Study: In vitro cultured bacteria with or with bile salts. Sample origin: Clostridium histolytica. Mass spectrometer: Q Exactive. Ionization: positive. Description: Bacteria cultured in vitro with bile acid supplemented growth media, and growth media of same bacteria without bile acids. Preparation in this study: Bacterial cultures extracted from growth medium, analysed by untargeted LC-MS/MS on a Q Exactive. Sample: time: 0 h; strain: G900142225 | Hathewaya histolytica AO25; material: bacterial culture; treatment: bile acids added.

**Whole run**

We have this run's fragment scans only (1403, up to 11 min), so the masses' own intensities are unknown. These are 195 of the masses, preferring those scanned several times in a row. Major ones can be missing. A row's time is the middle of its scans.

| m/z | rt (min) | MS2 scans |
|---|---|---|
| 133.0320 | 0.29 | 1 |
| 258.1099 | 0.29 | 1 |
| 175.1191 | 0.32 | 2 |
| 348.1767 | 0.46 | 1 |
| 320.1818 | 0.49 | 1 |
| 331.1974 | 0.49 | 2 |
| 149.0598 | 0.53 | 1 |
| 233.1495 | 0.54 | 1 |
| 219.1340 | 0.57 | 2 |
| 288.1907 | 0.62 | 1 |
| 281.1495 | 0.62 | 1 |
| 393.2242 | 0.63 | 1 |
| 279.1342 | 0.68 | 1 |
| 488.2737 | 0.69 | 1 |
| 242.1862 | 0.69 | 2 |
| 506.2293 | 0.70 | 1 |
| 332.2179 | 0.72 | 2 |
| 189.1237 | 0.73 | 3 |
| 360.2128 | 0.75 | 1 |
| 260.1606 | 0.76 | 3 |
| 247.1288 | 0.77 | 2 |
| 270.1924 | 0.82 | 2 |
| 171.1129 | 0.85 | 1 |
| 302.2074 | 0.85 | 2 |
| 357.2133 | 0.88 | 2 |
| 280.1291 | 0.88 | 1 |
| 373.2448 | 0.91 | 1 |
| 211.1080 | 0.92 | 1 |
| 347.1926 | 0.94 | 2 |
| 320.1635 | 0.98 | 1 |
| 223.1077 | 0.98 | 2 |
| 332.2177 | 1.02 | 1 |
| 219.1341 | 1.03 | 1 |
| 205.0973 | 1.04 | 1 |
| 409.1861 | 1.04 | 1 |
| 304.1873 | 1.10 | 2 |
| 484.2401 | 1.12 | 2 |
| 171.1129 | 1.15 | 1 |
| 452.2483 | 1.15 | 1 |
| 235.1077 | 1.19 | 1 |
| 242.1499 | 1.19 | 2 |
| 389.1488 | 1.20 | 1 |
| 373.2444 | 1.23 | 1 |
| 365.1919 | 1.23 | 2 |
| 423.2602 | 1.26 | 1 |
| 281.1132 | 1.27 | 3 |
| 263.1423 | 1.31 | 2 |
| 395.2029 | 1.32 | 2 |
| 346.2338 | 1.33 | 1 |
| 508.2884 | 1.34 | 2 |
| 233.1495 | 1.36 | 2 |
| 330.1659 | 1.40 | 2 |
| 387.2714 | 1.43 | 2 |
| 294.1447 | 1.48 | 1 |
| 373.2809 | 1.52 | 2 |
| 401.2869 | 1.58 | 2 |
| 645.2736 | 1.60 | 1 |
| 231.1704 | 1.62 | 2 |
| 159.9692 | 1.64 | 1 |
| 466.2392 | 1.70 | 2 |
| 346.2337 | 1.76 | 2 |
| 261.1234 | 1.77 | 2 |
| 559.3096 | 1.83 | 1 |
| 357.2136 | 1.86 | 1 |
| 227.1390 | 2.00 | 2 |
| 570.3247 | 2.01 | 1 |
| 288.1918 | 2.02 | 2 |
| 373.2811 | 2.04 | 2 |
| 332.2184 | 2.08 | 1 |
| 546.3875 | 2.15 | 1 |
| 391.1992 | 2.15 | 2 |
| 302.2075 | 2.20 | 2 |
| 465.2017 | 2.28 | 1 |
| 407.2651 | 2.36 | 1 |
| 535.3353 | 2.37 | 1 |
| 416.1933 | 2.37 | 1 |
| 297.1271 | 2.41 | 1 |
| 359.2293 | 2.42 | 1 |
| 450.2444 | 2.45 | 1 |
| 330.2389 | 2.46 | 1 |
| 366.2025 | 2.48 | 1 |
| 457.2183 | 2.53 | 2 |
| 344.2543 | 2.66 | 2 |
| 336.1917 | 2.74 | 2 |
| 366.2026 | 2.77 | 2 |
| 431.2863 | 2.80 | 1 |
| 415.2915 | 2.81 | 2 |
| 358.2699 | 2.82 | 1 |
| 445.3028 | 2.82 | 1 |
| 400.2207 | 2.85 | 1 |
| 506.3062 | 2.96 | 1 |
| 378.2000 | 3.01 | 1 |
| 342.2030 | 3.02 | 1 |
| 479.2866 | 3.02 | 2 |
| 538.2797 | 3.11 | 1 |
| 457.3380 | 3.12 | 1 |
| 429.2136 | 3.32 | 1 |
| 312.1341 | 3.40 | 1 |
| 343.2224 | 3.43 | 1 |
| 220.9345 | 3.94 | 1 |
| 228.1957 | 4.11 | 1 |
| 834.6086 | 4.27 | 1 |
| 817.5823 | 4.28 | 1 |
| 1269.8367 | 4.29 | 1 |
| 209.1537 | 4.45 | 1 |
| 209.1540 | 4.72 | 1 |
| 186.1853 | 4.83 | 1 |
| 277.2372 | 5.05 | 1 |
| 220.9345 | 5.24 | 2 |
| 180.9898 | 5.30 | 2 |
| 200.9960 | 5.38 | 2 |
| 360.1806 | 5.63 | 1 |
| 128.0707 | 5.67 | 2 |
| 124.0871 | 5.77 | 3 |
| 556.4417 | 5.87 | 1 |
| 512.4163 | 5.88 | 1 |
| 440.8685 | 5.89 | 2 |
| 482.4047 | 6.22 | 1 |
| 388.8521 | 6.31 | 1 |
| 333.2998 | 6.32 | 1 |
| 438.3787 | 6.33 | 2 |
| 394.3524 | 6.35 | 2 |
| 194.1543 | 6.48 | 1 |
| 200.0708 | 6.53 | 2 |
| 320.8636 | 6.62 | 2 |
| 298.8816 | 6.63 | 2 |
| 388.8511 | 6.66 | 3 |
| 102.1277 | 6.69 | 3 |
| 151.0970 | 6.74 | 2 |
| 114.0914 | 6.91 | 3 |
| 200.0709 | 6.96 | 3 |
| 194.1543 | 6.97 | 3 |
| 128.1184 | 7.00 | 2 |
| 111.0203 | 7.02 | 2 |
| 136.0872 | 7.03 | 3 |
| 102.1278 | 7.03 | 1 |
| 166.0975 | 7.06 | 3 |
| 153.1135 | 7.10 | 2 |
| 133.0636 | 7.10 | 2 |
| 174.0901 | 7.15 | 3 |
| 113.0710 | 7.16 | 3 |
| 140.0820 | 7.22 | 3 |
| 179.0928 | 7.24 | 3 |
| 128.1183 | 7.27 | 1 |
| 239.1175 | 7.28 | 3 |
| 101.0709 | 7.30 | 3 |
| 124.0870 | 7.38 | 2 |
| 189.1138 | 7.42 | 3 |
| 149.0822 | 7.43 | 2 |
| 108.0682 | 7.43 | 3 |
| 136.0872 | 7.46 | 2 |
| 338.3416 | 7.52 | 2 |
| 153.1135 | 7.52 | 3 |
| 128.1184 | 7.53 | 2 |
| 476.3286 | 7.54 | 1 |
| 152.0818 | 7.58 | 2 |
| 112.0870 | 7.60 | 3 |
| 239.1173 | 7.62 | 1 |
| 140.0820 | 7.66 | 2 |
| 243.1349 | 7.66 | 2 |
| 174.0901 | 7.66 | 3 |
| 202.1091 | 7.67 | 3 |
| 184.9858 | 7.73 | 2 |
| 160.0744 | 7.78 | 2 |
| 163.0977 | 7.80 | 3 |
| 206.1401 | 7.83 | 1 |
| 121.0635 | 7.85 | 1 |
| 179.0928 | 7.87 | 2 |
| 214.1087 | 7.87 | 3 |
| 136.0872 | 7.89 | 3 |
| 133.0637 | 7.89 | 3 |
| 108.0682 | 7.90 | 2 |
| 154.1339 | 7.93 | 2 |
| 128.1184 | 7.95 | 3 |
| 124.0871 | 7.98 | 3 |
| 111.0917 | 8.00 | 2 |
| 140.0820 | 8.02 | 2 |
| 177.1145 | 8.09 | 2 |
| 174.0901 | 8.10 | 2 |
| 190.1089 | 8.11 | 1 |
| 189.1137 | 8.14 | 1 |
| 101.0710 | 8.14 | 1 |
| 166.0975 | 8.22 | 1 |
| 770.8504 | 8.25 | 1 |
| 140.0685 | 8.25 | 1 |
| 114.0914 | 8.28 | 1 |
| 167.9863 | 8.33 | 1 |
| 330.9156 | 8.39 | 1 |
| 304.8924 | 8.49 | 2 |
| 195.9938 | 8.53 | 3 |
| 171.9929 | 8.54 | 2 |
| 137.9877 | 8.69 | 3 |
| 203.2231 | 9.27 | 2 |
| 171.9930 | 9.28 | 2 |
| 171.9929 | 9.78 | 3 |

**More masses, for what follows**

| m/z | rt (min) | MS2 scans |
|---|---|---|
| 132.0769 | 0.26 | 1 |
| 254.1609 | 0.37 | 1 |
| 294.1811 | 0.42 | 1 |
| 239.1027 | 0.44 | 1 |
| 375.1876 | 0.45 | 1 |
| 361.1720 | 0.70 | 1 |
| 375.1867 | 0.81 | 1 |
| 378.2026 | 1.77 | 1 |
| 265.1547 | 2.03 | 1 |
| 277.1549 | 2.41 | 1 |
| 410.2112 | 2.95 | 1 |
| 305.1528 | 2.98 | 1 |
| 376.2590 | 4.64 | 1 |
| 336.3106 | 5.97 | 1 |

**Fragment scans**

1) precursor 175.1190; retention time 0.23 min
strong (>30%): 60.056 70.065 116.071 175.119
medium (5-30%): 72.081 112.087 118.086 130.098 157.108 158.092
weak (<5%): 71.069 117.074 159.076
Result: Level 2: Arginine | C6H14N4O2 | [M+H]+ | N=C(N)NCCCC(N)C(=O)O.
Fragment ions: 70.065 = C4H8N+ | 72.081 = C4H10N+ | 112.087 = C5H10N3+ (loss of CH5NO2) | 116.071 = C5H10NO2+ (loss of CH5N3) | 130.098 = C5H12N3O+ (loss of CH3NO) | 157.108 = C6H13N4O+ (loss of H2O) | 158.092 = C6H12N3O2+ (loss of NH3) | 175.119 = C6H15N4O2+ (precursor)

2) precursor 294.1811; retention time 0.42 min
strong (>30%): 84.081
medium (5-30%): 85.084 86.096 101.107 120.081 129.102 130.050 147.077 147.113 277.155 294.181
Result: Tentatively Lysylphenylalanine, NCCCCC(N)C(=O)NC(Cc1ccccc1)C(=O)O or a related isomer (C15H23N3O3, [M+H]+).
Fragment ions: 84.081 = C5H10N+ | 86.096 = C5H12N+ | 101.107 = C5H13N2+ | 120.081 = C8H10N+ | 129.102 = C6H13N2O+ | 130.050 = C5H8NO3+ | 147.077 = C5H11N2O3+ | 147.113 = C6H15N2O2+ | 277.155 = C15H21N2O3+ (loss of NH3) | 294.181 = C15H24N3O3+ (precursor)

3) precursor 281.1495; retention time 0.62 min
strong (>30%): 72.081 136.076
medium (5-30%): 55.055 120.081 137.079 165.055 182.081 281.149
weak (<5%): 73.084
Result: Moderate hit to Val-Tyr, c1cc(O)ccc1CC(NC(=O)C(N)C(C)C)C(=O)O; C14H20N2O4 as [M+H]+. The formula is firmer than the structure. The spectrum does not separate it from Tyrosyl-Valine (CC(C)C(NC(=O)C(N)Cc1ccc(O)cc1)C(=O)O).
Fragment ions: 55.055 = C4H7+ | 72.081 = C4H10N+ | 136.076 = C8H10NO+ | 165.055 = C9H9O3+ | 182.081 = C9H12NO3+ (loss of C5H9NO) | 281.149 = C14H21N2O4+ (precursor)

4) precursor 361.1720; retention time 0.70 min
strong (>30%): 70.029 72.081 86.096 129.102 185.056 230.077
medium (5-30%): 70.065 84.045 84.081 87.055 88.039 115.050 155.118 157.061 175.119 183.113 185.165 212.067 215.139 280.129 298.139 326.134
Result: Tentatively Leu-Asn-Asp, CC(C)CC(N)C(=O)NC(CC(N)=O)C(=O)NC(CC(=O)O)C(=O)O or a related isomer (C14H24N4O7, [M+H]+).
Fragment ions: 70.029 = C3H4NO+ | 70.065 = C4H8N+ | 72.081 = C4H10N+ | 84.045 = C4H6NO+ | 84.081 = C5H10N+ | 86.096 = C5H12N+ | 87.055 = C3H7N2O+ | 88.039 = C3H6NO2+ | 115.050 = C4H7N2O2+ | 129.102 = C6H13N2O+ | 155.118 = C8H15N2O+ | 157.061 = C6H9N2O3+ | 175.119 = C6H15N4O2+ | 183.113 = C9H15N2O2+ | 185.056 = C7H9N2O4+ | 185.165 = C10H21N2O+ | 212.067 = C8H10N3O4+ | 215.139 = C10H19N2O3+ | 230.077 = C8H12N3O5+ | 280.129 = C13H18N3O4+ | 298.139 = C13H20N3O5+ (loss of CH5NO2) | 326.134 = C14H20N3O6+ (loss of H2O + NH3)

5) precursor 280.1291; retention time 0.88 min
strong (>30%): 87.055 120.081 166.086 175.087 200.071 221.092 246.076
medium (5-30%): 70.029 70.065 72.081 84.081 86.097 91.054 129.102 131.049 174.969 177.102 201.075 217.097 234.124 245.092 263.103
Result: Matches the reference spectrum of asparaginyl-phenylalanine. Formula C13H17N3O4, ion [M+H]+, structure NC(=O)CC(N)C(=O)NC(Cc1ccccc1)C(=O)O.
Fragment ions: 70.029 = C3H4NO+ | 70.065 = C4H8N+ | 72.081 = C4H10N+ | 84.081 = C5H10N+ | 86.097 = C5H12N+ | 87.055 = C3H7N2O+ | 91.054 = C7H7+ benzyl/tropylium | 120.081 = C8H10N+ phenylalanine immonium | 131.049 = C9H7O+ | 166.086 = C9H12NO2+ | 175.087 = C10H11N2O+ | 177.102 = C10H13N2O+ | 200.071 = C12H10NO2+ | 217.097 = C12H13N2O2+ (loss of CH5NO2) | 221.092 = C11H13N2O3+ (loss of C2H5NO) | 234.124 = C12H16N3O2+ (loss of CH2O2) | 245.092 = C13H13N2O3+ (loss of H2O + NH3) | 263.103 = C13H15N2O4+ (loss of NH3)

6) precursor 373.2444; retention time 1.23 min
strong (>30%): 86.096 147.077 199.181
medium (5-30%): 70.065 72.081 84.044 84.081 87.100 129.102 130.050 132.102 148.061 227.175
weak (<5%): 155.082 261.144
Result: Tentatively Ile-Ile-Gln, CCC(C)C(N)C(=O)NC(C(=O)NC(CCC(N)=O)C(=O)O)C(C)CC or a related isomer (C17H32N4O5, [M+H]+). Likely class: Polypeptides.
Candidates for C17H32N4O5 [M+H]+, with the chance of each: Ile-Ile-Gln, CCC(C)C(N)C(=O)NC(C(=O)NC(CCC(N)=O)C(=O)O)C(C)CC 0.12 | Ile-Leu-Gln, CCC(C)C(N)C(=O)NC(CC(C)C)C(=O)NC(CCC(N)=O)C(=O)O 0.04 | Leu-Leu-Gln, CC(C)CC(N)C(=O)NC(CC(C)C)C(=O)NC(CCC(N)=O)C(=O)O 0.03 | something else 0.81
Fragment ions: 70.065 = C4H8N+ | 72.081 = C4H10N+ | 84.044 = C4H6NO+ | 84.081 = C5H10N+ | 86.096 = C5H12N+ | 129.102 = C6H13N2O+ | 130.050 = C5H8NO3+ | 132.102 = C6H14NO2+ | 147.077 = C5H11N2O3+ | 148.061 = C5H10NO4+ | 155.082 = C7H11N2O2+ | 199.181 = C11H23N2O+ | 227.175 = C12H23N2O2+ | 261.144 = C11H21N2O5+

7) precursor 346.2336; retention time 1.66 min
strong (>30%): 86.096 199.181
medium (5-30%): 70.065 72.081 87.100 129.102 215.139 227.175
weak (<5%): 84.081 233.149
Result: Tentatively Leu-Leu-Thr, CC(C)CC(N)C(=O)NC(CC(C)C)C(=O)NC(C(=O)O)C(C)O or a related isomer (C16H31N3O5, [M+H]+).
Fragment ions: 70.065 = C4H8N+ | 72.081 = C4H10N+ | 84.081 = C5H10N+ | 86.096 = C5H12N+ | 129.102 = C6H13N2O+ | 199.181 = C11H23N2O+ | 215.139 = C10H19N2O3+ | 227.175 = C12H23N2O2+ | 233.149 = C10H21N2O4+

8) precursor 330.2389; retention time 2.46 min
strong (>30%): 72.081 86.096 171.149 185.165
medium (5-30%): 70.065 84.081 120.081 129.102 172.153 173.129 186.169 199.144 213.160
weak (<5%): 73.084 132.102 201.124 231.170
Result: Tentatively Val-Val-Ile, CCC(C)C(NC(=O)C(NC(=O)C(N)C(C)C)C(C)C)C(=O)O or a related isomer (C16H31N3O4, [M+H]+).
Candidates for C16H31N3O4 [M+H]+, with the chance of each: Val-Val-Ile, CCC(C)C(NC(=O)C(NC(=O)C(N)C(C)C)C(C)C)C(=O)O 0.21 | Val-Ile-Val, CCC(C)C(NC(=O)C(N)C(C)C)C(=O)NC(C(=O)O)C(C)C 0.13 | something else 0.66
Fragment ions: 70.065 = C4H8N+ | 72.081 = C4H10N+ | 84.081 = C5H10N+ | 86.096 = C5H12N+ | 120.081 = C8H10N+ | 129.102 = C6H13N2O+ | 132.102 = C6H14NO2+ | 171.149 = C9H19N2O+ | 173.129 = C8H17N2O2+ | 185.165 = C10H21N2O+ | 199.144 = C10H19N2O2+ | 201.124 = C9H17N2O3+ | 213.160 = C11H21N2O2+ | 231.170 = C11H23N2O3+ (loss of C5H9NO)

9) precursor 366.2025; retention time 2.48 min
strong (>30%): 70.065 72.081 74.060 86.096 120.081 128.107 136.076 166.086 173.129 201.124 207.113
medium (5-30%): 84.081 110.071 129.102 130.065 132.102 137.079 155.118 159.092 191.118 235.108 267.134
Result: Tentatively Ser-Ile-Phe, CCC(C)C(NC(=O)C(N)CO)C(=O)NC(Cc1ccccc1)C(=O)O or a related isomer (C18H27N3O5, [M+H]+).
Fragment ions: 70.065 = C4H8N+ | 72.081 = C4H10N+ | 74.060 = C3H8NO+ | 84.081 = C5H10N+ | 86.096 = C5H12N+ | 110.071 = C5H8N3+ | 120.081 = C8H10N+ | 128.107 = C7H14NO+ | 129.102 = C6H13N2O+ | 130.065 = C9H8N+ | 132.102 = C6H14NO2+ | 136.076 = C8H10NO+ | 155.118 = C8H15N2O+ | 159.092 = C10H11N2+ | 166.086 = C9H12NO2+ | 173.129 = C8H17N2O2+ | 191.118 = C11H15N2O+ | 201.124 = C9H17N2O3+ | 207.113 = C11H15N2O2+ | 235.108 = C12H15N2O3+ | 267.134 = C13H19N2O4+ (loss of C5H9NO)

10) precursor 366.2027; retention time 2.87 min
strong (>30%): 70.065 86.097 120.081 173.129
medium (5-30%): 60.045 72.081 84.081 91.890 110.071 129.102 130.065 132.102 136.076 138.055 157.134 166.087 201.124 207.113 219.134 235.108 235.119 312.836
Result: Tentatively Leu-Ser-Phe, CC(C)CC(N)C(=O)NC(CO)C(=O)NC(Cc1ccccc1)C(=O)O or a related isomer (C18H27N3O5, [M+H]+). Likely class: Polypeptides.
Fragment ions: 60.045 = C2H6NO+ | 70.065 = C4H8N+ | 72.081 = C4H10N+ | 84.081 = C5H10N+ | 86.097 = C5H12N+ | 110.071 = C5H8N3+ | 120.081 = C8H10N+ | 129.102 = C6H13N2O+ | 130.065 = C9H8N+ | 132.102 = C6H14NO2+ | 136.076 = C8H10NO+ | 138.055 = C7H8NO2+ | 157.134 = C8H17N2O+ | 166.087 = C9H12NO2+ | 173.129 = C8H17N2O2+ | 201.124 = C9H17N2O3+ | 207.113 = C11H15N2O2+ | 219.134 = C9H19N2O4+ | 235.108 = C12H15N2O3+

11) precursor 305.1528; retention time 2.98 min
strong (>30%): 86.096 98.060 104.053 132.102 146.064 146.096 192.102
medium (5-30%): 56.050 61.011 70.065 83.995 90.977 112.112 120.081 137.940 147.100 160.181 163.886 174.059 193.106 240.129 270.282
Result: Tentatively N-acetyl-methionyl-leucine, CSCCC(NC(C)=O)C(=O)NC(CC(C)C)C(=O)O or a related isomer (C13H24N2O4S, [M+H]+).
Candidates for C13H24N2O4S [M+H]+, with the chance of each: N-acetyl-methionyl-leucine, CSCCC(NC(C)=O)C(=O)NC(CC(C)C)C(=O)O 0.30 | N-acetyl-methionyl-isoleucine, CCC(C)C(NC(=O)C(CCSC)NC(C)=O)C(=O)O 0.16 | something else 0.54
Fragment ions: 56.050 = C3H6N+ | 61.011 = C2H5S+ | 70.065 = C4H8N+ | 86.096 = C5H12N+ | 98.060 = C5H8NO+ | 104.053 = C4H10NS+ | 112.112 = C7H14N+ | 120.081 = C8H10N+ | 132.102 = C6H14NO2+ | 146.064 = C6H12NOS+ | 146.096 = C10H12N+ | 174.059 = C7H12NO2S+ | 192.102 = C11H14NO2+

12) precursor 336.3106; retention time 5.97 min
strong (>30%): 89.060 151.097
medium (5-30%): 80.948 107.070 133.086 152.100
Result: Likely Triethylene Glycol Monododecyl Ether, CCCCCCCCCCCCOCCOCCOCCO or a close isomer (C18H38O4, [M+NH4]+).
Fragment ions: 107.070 = C4H11O3+ | 151.097 = C6H15O4+

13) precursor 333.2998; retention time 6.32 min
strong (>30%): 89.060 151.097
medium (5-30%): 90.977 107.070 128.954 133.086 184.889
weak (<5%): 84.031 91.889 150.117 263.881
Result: Tentatively 2-[2-(2-tridecoxyethoxy)ethoxy]ethanol, CCCCCCCCCCCCCOCCOCCOCCO or a related isomer (C19H40O4, [M+H]+). Likely class: Organooxygen compounds.
Fragment ions: 107.070 = C4H11O3+ | 151.097 = C6H15O4+

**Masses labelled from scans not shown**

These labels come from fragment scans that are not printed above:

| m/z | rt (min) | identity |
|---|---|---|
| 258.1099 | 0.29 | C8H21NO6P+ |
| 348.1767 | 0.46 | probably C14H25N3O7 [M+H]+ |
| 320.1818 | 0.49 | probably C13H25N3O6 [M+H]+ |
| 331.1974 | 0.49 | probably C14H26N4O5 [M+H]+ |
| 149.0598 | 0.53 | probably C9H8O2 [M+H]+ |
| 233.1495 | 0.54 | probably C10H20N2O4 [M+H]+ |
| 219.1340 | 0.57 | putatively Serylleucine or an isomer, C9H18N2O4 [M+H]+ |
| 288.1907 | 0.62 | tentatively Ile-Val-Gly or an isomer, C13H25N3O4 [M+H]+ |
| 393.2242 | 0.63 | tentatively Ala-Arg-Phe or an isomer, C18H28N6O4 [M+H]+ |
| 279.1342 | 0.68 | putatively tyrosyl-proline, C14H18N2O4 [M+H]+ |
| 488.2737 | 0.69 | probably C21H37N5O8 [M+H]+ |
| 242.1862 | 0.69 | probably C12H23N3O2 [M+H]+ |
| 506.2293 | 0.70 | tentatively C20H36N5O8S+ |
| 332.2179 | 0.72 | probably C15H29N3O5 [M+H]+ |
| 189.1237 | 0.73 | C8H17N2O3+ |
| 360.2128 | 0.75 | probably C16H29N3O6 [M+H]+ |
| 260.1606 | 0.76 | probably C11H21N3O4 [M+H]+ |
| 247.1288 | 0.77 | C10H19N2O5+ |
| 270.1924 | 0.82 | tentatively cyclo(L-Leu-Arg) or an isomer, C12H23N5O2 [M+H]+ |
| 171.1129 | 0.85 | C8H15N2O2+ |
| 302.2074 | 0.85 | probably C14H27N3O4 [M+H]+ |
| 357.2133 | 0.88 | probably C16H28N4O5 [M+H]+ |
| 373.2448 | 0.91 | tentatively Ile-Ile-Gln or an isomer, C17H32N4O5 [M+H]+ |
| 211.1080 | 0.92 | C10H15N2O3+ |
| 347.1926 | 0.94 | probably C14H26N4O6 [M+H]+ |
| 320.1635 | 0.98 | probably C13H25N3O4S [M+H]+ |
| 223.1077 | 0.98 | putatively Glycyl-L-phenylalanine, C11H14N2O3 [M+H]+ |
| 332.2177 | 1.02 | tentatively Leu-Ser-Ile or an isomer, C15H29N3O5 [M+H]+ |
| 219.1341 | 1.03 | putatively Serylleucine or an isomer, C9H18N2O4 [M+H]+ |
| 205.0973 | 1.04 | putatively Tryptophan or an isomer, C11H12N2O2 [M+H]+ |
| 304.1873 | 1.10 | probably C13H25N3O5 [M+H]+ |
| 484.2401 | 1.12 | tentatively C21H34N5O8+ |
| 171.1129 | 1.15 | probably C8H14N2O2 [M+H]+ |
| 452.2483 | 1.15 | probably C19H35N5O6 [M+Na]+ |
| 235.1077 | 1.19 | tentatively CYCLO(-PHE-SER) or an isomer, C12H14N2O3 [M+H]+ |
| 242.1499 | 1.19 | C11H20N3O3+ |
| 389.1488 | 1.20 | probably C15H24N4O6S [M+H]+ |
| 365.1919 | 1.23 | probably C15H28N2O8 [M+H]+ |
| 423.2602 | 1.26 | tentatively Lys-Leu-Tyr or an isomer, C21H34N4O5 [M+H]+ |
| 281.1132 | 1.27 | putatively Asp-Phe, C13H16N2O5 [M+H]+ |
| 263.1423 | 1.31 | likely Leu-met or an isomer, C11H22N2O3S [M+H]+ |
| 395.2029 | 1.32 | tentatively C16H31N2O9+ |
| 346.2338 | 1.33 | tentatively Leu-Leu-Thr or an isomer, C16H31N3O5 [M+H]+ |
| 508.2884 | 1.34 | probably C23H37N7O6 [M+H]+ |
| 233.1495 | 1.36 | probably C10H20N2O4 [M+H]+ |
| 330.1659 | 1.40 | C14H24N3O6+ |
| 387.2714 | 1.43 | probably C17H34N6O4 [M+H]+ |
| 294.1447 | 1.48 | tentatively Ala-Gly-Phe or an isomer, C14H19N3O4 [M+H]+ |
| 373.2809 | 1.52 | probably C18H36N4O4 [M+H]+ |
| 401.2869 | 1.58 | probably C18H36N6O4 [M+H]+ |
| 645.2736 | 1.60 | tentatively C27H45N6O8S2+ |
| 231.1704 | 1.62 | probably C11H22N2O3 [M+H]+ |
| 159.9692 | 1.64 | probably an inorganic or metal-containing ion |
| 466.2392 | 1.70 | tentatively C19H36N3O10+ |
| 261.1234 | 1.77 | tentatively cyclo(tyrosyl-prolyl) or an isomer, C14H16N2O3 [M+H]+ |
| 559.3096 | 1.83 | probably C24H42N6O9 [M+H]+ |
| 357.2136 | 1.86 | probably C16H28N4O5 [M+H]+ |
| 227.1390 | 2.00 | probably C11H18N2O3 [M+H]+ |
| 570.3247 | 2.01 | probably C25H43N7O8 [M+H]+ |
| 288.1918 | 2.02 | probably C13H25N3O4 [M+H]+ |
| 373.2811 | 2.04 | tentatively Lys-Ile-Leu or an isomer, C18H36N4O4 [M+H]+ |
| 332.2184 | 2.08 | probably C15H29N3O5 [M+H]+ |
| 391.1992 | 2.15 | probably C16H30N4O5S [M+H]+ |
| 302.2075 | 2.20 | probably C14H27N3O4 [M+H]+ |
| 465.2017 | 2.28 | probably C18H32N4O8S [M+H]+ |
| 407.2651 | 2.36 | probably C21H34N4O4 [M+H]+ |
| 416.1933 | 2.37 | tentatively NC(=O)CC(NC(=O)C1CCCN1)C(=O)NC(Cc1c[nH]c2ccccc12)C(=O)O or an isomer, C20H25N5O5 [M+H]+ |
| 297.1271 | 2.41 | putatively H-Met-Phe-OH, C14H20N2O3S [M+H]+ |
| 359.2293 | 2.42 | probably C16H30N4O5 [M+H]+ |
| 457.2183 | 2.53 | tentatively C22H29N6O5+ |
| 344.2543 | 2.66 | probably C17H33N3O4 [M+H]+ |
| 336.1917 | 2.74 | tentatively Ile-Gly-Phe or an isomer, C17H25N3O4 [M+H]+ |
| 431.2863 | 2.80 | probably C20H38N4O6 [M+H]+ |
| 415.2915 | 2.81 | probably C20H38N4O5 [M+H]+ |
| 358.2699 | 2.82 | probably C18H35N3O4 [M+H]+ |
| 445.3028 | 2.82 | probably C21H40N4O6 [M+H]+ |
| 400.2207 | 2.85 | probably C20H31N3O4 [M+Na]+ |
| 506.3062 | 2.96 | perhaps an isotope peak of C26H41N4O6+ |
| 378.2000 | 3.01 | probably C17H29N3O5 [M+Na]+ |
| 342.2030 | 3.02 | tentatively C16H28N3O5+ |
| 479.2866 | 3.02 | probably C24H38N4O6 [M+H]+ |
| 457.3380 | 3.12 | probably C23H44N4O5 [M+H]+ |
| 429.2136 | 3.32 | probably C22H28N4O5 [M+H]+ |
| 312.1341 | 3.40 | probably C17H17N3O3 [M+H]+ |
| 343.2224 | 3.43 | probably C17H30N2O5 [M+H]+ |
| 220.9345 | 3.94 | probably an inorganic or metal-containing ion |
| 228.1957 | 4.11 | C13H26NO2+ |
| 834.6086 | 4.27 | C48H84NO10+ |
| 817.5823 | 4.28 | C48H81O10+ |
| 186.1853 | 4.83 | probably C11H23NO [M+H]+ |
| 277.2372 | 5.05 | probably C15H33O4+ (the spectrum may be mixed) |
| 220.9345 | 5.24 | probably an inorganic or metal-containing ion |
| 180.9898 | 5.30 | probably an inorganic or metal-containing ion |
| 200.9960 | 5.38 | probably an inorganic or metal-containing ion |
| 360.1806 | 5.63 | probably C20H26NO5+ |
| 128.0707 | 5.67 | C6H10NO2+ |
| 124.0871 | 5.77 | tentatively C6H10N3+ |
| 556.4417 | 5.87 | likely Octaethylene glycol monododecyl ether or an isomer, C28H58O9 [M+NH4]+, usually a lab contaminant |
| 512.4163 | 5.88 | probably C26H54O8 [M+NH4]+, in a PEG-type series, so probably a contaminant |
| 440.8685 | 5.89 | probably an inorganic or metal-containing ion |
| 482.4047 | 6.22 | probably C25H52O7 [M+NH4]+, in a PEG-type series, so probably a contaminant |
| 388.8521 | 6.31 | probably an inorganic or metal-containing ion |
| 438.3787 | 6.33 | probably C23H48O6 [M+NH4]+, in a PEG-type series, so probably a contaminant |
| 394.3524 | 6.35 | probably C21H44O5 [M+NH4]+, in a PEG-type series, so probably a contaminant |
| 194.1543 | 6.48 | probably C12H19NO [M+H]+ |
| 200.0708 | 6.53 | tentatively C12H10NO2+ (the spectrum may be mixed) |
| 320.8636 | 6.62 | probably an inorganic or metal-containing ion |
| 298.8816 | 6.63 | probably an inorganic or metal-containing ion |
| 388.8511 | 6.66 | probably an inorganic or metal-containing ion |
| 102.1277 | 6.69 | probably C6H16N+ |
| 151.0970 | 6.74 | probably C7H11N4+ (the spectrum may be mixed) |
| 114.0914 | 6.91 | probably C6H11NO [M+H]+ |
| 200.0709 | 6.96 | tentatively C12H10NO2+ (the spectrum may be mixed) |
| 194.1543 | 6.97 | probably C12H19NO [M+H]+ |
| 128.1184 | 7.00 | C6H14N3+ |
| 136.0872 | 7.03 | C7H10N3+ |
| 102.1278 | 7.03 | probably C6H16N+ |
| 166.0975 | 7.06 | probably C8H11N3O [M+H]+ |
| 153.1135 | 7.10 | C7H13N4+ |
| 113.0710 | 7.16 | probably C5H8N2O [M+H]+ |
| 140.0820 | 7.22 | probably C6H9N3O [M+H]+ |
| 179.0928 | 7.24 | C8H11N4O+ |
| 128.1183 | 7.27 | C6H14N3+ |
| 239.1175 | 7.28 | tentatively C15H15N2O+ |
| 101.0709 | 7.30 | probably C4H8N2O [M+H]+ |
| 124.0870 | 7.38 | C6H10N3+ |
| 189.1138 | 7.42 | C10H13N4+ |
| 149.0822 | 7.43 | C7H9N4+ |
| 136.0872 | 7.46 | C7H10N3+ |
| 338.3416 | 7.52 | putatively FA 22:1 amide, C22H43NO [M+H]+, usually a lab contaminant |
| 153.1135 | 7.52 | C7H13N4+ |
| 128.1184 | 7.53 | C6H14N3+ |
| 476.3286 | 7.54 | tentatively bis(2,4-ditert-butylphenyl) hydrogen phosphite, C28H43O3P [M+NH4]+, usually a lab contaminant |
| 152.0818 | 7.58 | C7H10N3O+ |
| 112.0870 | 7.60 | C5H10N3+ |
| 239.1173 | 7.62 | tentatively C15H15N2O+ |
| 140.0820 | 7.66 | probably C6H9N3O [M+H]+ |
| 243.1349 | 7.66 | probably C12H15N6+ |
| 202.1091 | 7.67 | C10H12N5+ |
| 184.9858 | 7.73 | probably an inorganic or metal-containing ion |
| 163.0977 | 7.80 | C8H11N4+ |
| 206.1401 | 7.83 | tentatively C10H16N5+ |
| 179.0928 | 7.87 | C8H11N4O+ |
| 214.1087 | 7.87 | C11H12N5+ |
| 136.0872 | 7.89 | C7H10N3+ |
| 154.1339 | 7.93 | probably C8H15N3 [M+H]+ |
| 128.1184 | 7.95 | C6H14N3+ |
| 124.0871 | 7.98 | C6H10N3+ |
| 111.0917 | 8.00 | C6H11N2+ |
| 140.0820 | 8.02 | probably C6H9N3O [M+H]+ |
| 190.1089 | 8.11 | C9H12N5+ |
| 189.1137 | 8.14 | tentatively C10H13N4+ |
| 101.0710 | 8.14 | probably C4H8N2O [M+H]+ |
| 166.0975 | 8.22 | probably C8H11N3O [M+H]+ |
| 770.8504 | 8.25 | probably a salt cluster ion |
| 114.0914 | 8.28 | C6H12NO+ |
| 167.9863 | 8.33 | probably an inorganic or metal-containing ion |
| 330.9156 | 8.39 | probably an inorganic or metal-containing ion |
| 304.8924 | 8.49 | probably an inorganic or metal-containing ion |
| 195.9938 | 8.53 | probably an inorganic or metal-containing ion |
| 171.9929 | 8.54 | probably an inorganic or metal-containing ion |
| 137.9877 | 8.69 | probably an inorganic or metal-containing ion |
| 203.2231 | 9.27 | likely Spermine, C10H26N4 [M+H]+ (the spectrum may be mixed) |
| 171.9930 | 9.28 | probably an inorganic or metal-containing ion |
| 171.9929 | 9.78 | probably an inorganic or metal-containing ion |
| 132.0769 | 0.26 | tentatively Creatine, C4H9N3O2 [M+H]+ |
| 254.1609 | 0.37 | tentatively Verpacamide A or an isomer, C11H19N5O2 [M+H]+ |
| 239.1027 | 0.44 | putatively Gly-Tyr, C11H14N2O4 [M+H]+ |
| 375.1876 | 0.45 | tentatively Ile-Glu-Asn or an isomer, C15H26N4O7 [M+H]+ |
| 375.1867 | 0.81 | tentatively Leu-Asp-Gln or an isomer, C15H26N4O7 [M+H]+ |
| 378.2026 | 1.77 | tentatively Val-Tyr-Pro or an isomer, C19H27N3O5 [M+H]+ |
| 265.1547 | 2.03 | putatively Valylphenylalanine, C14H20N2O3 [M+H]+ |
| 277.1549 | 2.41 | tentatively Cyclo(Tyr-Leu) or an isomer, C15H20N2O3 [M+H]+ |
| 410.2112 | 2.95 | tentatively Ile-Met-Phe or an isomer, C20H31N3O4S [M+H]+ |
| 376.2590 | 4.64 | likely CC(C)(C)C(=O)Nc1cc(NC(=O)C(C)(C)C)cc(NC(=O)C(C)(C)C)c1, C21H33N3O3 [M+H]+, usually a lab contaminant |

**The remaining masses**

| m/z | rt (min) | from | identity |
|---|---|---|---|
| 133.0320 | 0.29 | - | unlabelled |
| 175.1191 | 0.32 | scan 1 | putatively Arginine, C6H14N4O2 [M+H]+ |
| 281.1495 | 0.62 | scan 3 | tentatively Val-Tyr or an isomer, C14H20N2O4 [M+H]+ |
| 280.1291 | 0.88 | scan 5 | putatively asparaginyl-phenylalanine, C13H17N3O4 [M+H]+ |
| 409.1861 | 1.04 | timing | probably [2M+H]+ of the molecule that gives 205.0973 (putatively Tryptophan or an isomer) |
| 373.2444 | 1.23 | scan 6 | tentatively Ile-Ile-Gln or an isomer, C17H32N4O5 [M+H]+ |
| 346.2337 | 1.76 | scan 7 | tentatively Leu-Leu-Thr or an isomer, C16H31N3O5 [M+H]+ |
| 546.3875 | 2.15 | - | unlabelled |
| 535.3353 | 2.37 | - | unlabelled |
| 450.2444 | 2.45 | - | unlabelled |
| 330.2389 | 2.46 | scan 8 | tentatively Val-Val-Ile or an isomer, C16H31N3O4 [M+H]+ |
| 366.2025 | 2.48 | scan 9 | tentatively Ser-Ile-Phe or an isomer, C18H27N3O5 [M+H]+ |
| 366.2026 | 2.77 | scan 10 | tentatively Leu-Ser-Phe or an isomer, C18H27N3O5 [M+H]+ |
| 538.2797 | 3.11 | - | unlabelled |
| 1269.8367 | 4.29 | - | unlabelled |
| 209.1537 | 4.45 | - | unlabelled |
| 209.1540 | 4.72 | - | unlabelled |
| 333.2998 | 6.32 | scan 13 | tentatively 2-[2-(2-tridecoxyethoxy)ethoxy]ethanol or an isomer, C19H40O4 [M+H]+, usually a lab contaminant |
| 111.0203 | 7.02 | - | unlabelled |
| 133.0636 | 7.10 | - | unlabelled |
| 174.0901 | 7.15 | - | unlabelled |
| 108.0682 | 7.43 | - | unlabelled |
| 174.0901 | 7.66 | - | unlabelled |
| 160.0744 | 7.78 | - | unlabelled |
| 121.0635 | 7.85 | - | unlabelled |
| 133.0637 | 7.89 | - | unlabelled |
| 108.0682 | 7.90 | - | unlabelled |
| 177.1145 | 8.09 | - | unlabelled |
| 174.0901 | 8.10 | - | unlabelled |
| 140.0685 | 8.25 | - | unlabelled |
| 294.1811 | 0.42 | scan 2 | tentatively Lysylphenylalanine or an isomer, C15H23N3O3 [M+H]+ |
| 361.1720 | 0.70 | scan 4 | tentatively Leu-Asn-Asp or an isomer, C14H24N4O7 [M+H]+ |
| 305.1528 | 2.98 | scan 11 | tentatively N-acetyl-methionyl-leucine or an isomer, C13H24N2O4S [M+H]+ |
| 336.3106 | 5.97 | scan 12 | likely Triethylene Glycol Monododecyl Ether or an isomer, C18H38O4 [M+NH4]+, usually a lab contaminant |

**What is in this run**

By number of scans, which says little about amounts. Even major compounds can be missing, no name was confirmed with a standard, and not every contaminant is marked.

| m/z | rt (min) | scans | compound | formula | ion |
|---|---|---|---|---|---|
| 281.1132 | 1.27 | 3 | putatively Asp-Phe | C13H16N2O5 | [M+H]+ |
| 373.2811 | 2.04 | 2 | tentatively Lys-Ile-Leu or an isomer | C18H36N4O4 | [M+H]+ |
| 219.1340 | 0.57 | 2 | putatively Serylleucine or an isomer | C9H18N2O4 | [M+H]+ |
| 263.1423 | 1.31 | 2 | likely Leu-met or an isomer | C11H22N2O3S | [M+H]+ |
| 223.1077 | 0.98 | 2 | putatively Glycyl-L-phenylalanine | C11H14N2O3 | [M+H]+ |
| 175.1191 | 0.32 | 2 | putatively Arginine | C6H14N4O2 | [M+H]+ |
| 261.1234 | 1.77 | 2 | tentatively cyclo(tyrosyl-prolyl) or an isomer | C14H16N2O3 | [M+H]+ |
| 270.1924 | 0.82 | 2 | tentatively cyclo(L-Leu-Arg) or an isomer | C12H23N5O2 | [M+H]+ |
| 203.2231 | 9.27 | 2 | likely Spermine (the spectrum may be mixed) | C10H26N4 | [M+H]+ |
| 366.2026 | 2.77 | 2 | tentatively Leu-Ser-Phe or an isomer | C18H27N3O5 | [M+H]+ |
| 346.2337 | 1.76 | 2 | tentatively Leu-Leu-Thr or an isomer | C16H31N3O5 | [M+H]+ |
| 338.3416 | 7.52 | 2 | putatively FA 22:1 amide, usually a lab contaminant | C22H43NO | [M+H]+ |
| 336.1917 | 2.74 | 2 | tentatively Ile-Gly-Phe or an isomer | C17H25N3O4 | [M+H]+ |
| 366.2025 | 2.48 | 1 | tentatively Ser-Ile-Phe or an isomer | C18H27N3O5 | [M+H]+ |
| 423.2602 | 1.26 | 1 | tentatively Lys-Leu-Tyr or an isomer | C21H34N4O5 | [M+H]+ |
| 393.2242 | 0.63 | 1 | tentatively Ala-Arg-Phe or an isomer | C18H28N6O4 | [M+H]+ |
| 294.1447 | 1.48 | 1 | tentatively Ala-Gly-Phe or an isomer | C14H19N3O4 | [M+H]+ |
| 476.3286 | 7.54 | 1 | tentatively bis(2,4-ditert-butylphenyl) hydrogen phosphite, usually a lab contaminant | C28H43O3P | [M+NH4]+ |
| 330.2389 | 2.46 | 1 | tentatively Val-Val-Ile or an isomer | C16H31N3O4 | [M+H]+ |
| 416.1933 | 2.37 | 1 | tentatively NC(=O)CC(NC(=O)C1CCCN1)C(=O)NC(Cc1c[nH]c2ccccc12)C(=O)O or an isomer | C20H25N5O5 | [M+H]+ |
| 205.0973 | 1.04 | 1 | putatively Tryptophan or an isomer | C11H12N2O2 | [M+H]+ |
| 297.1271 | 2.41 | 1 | putatively H-Met-Phe-OH | C14H20N2O3S | [M+H]+ |
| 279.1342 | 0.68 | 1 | putatively tyrosyl-proline | C14H18N2O4 | [M+H]+ |
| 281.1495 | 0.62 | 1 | tentatively Val-Tyr or an isomer | C14H20N2O4 | [M+H]+ |
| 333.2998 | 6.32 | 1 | tentatively 2-[2-(2-tridecoxyethoxy)ethoxy]ethanol or an isomer, usually a lab contaminant | C19H40O4 | [M+H]+ |
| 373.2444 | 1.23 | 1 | tentatively Ile-Ile-Gln or an isomer | C17H32N4O5 | [M+H]+ |
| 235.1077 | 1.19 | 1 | tentatively CYCLO(-PHE-SER) or an isomer | C12H14N2O3 | [M+H]+ |
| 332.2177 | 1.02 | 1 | tentatively Leu-Ser-Ile or an isomer | C15H29N3O5 | [M+H]+ |
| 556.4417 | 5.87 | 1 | likely Octaethylene glycol monododecyl ether or an isomer, usually a lab contaminant | C28H58O9 | [M+NH4]+ |
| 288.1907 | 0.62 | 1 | tentatively Ile-Val-Gly or an isomer | C13H25N3O4 | [M+H]+ |
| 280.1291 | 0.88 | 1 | putatively asparaginyl-phenylalanine | C13H17N3O4 | [M+H]+ |
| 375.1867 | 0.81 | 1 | tentatively Leu-Asp-Gln or an isomer | C15H26N4O7 | [M+H]+ |
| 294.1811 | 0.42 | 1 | tentatively Lysylphenylalanine or an isomer | C15H23N3O3 | [M+H]+ |
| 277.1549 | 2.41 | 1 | tentatively Cyclo(Tyr-Leu) or an isomer | C15H20N2O3 | [M+H]+ |
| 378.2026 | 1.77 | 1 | tentatively Val-Tyr-Pro or an isomer | C19H27N3O5 | [M+H]+ |
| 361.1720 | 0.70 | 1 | tentatively Leu-Asn-Asp or an isomer | C14H24N4O7 | [M+H]+ |
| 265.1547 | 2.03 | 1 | putatively Valylphenylalanine | C14H20N2O3 | [M+H]+ |
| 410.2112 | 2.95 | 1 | tentatively Ile-Met-Phe or an isomer | C20H31N3O4S | [M+H]+ |
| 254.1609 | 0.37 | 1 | tentatively Verpacamide A or an isomer | C11H19N5O2 | [M+H]+ |
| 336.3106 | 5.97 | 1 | likely Triethylene Glycol Monododecyl Ether or an isomer, usually a lab contaminant | C18H38O4 | [M+NH4]+ |
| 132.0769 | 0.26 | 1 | tentatively Creatine | C4H9N3O2 | [M+H]+ |
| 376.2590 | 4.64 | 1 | likely CC(C)(C)C(=O)Nc1cc(NC(=O)C(C)(C)C)cc(NC(=O)C(C)(C)C)c1, usually a lab contaminant | C21H33N3O3 | [M+H]+ |
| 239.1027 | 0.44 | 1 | putatively Gly-Tyr | C11H14N2O4 | [M+H]+ |
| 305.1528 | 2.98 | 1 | tentatively N-acetyl-methionyl-leucine or an isomer | C13H24N2O4S | [M+H]+ |
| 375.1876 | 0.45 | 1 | tentatively Ile-Glu-Asn or an isomer | C15H26N4O7 | [M+H]+ |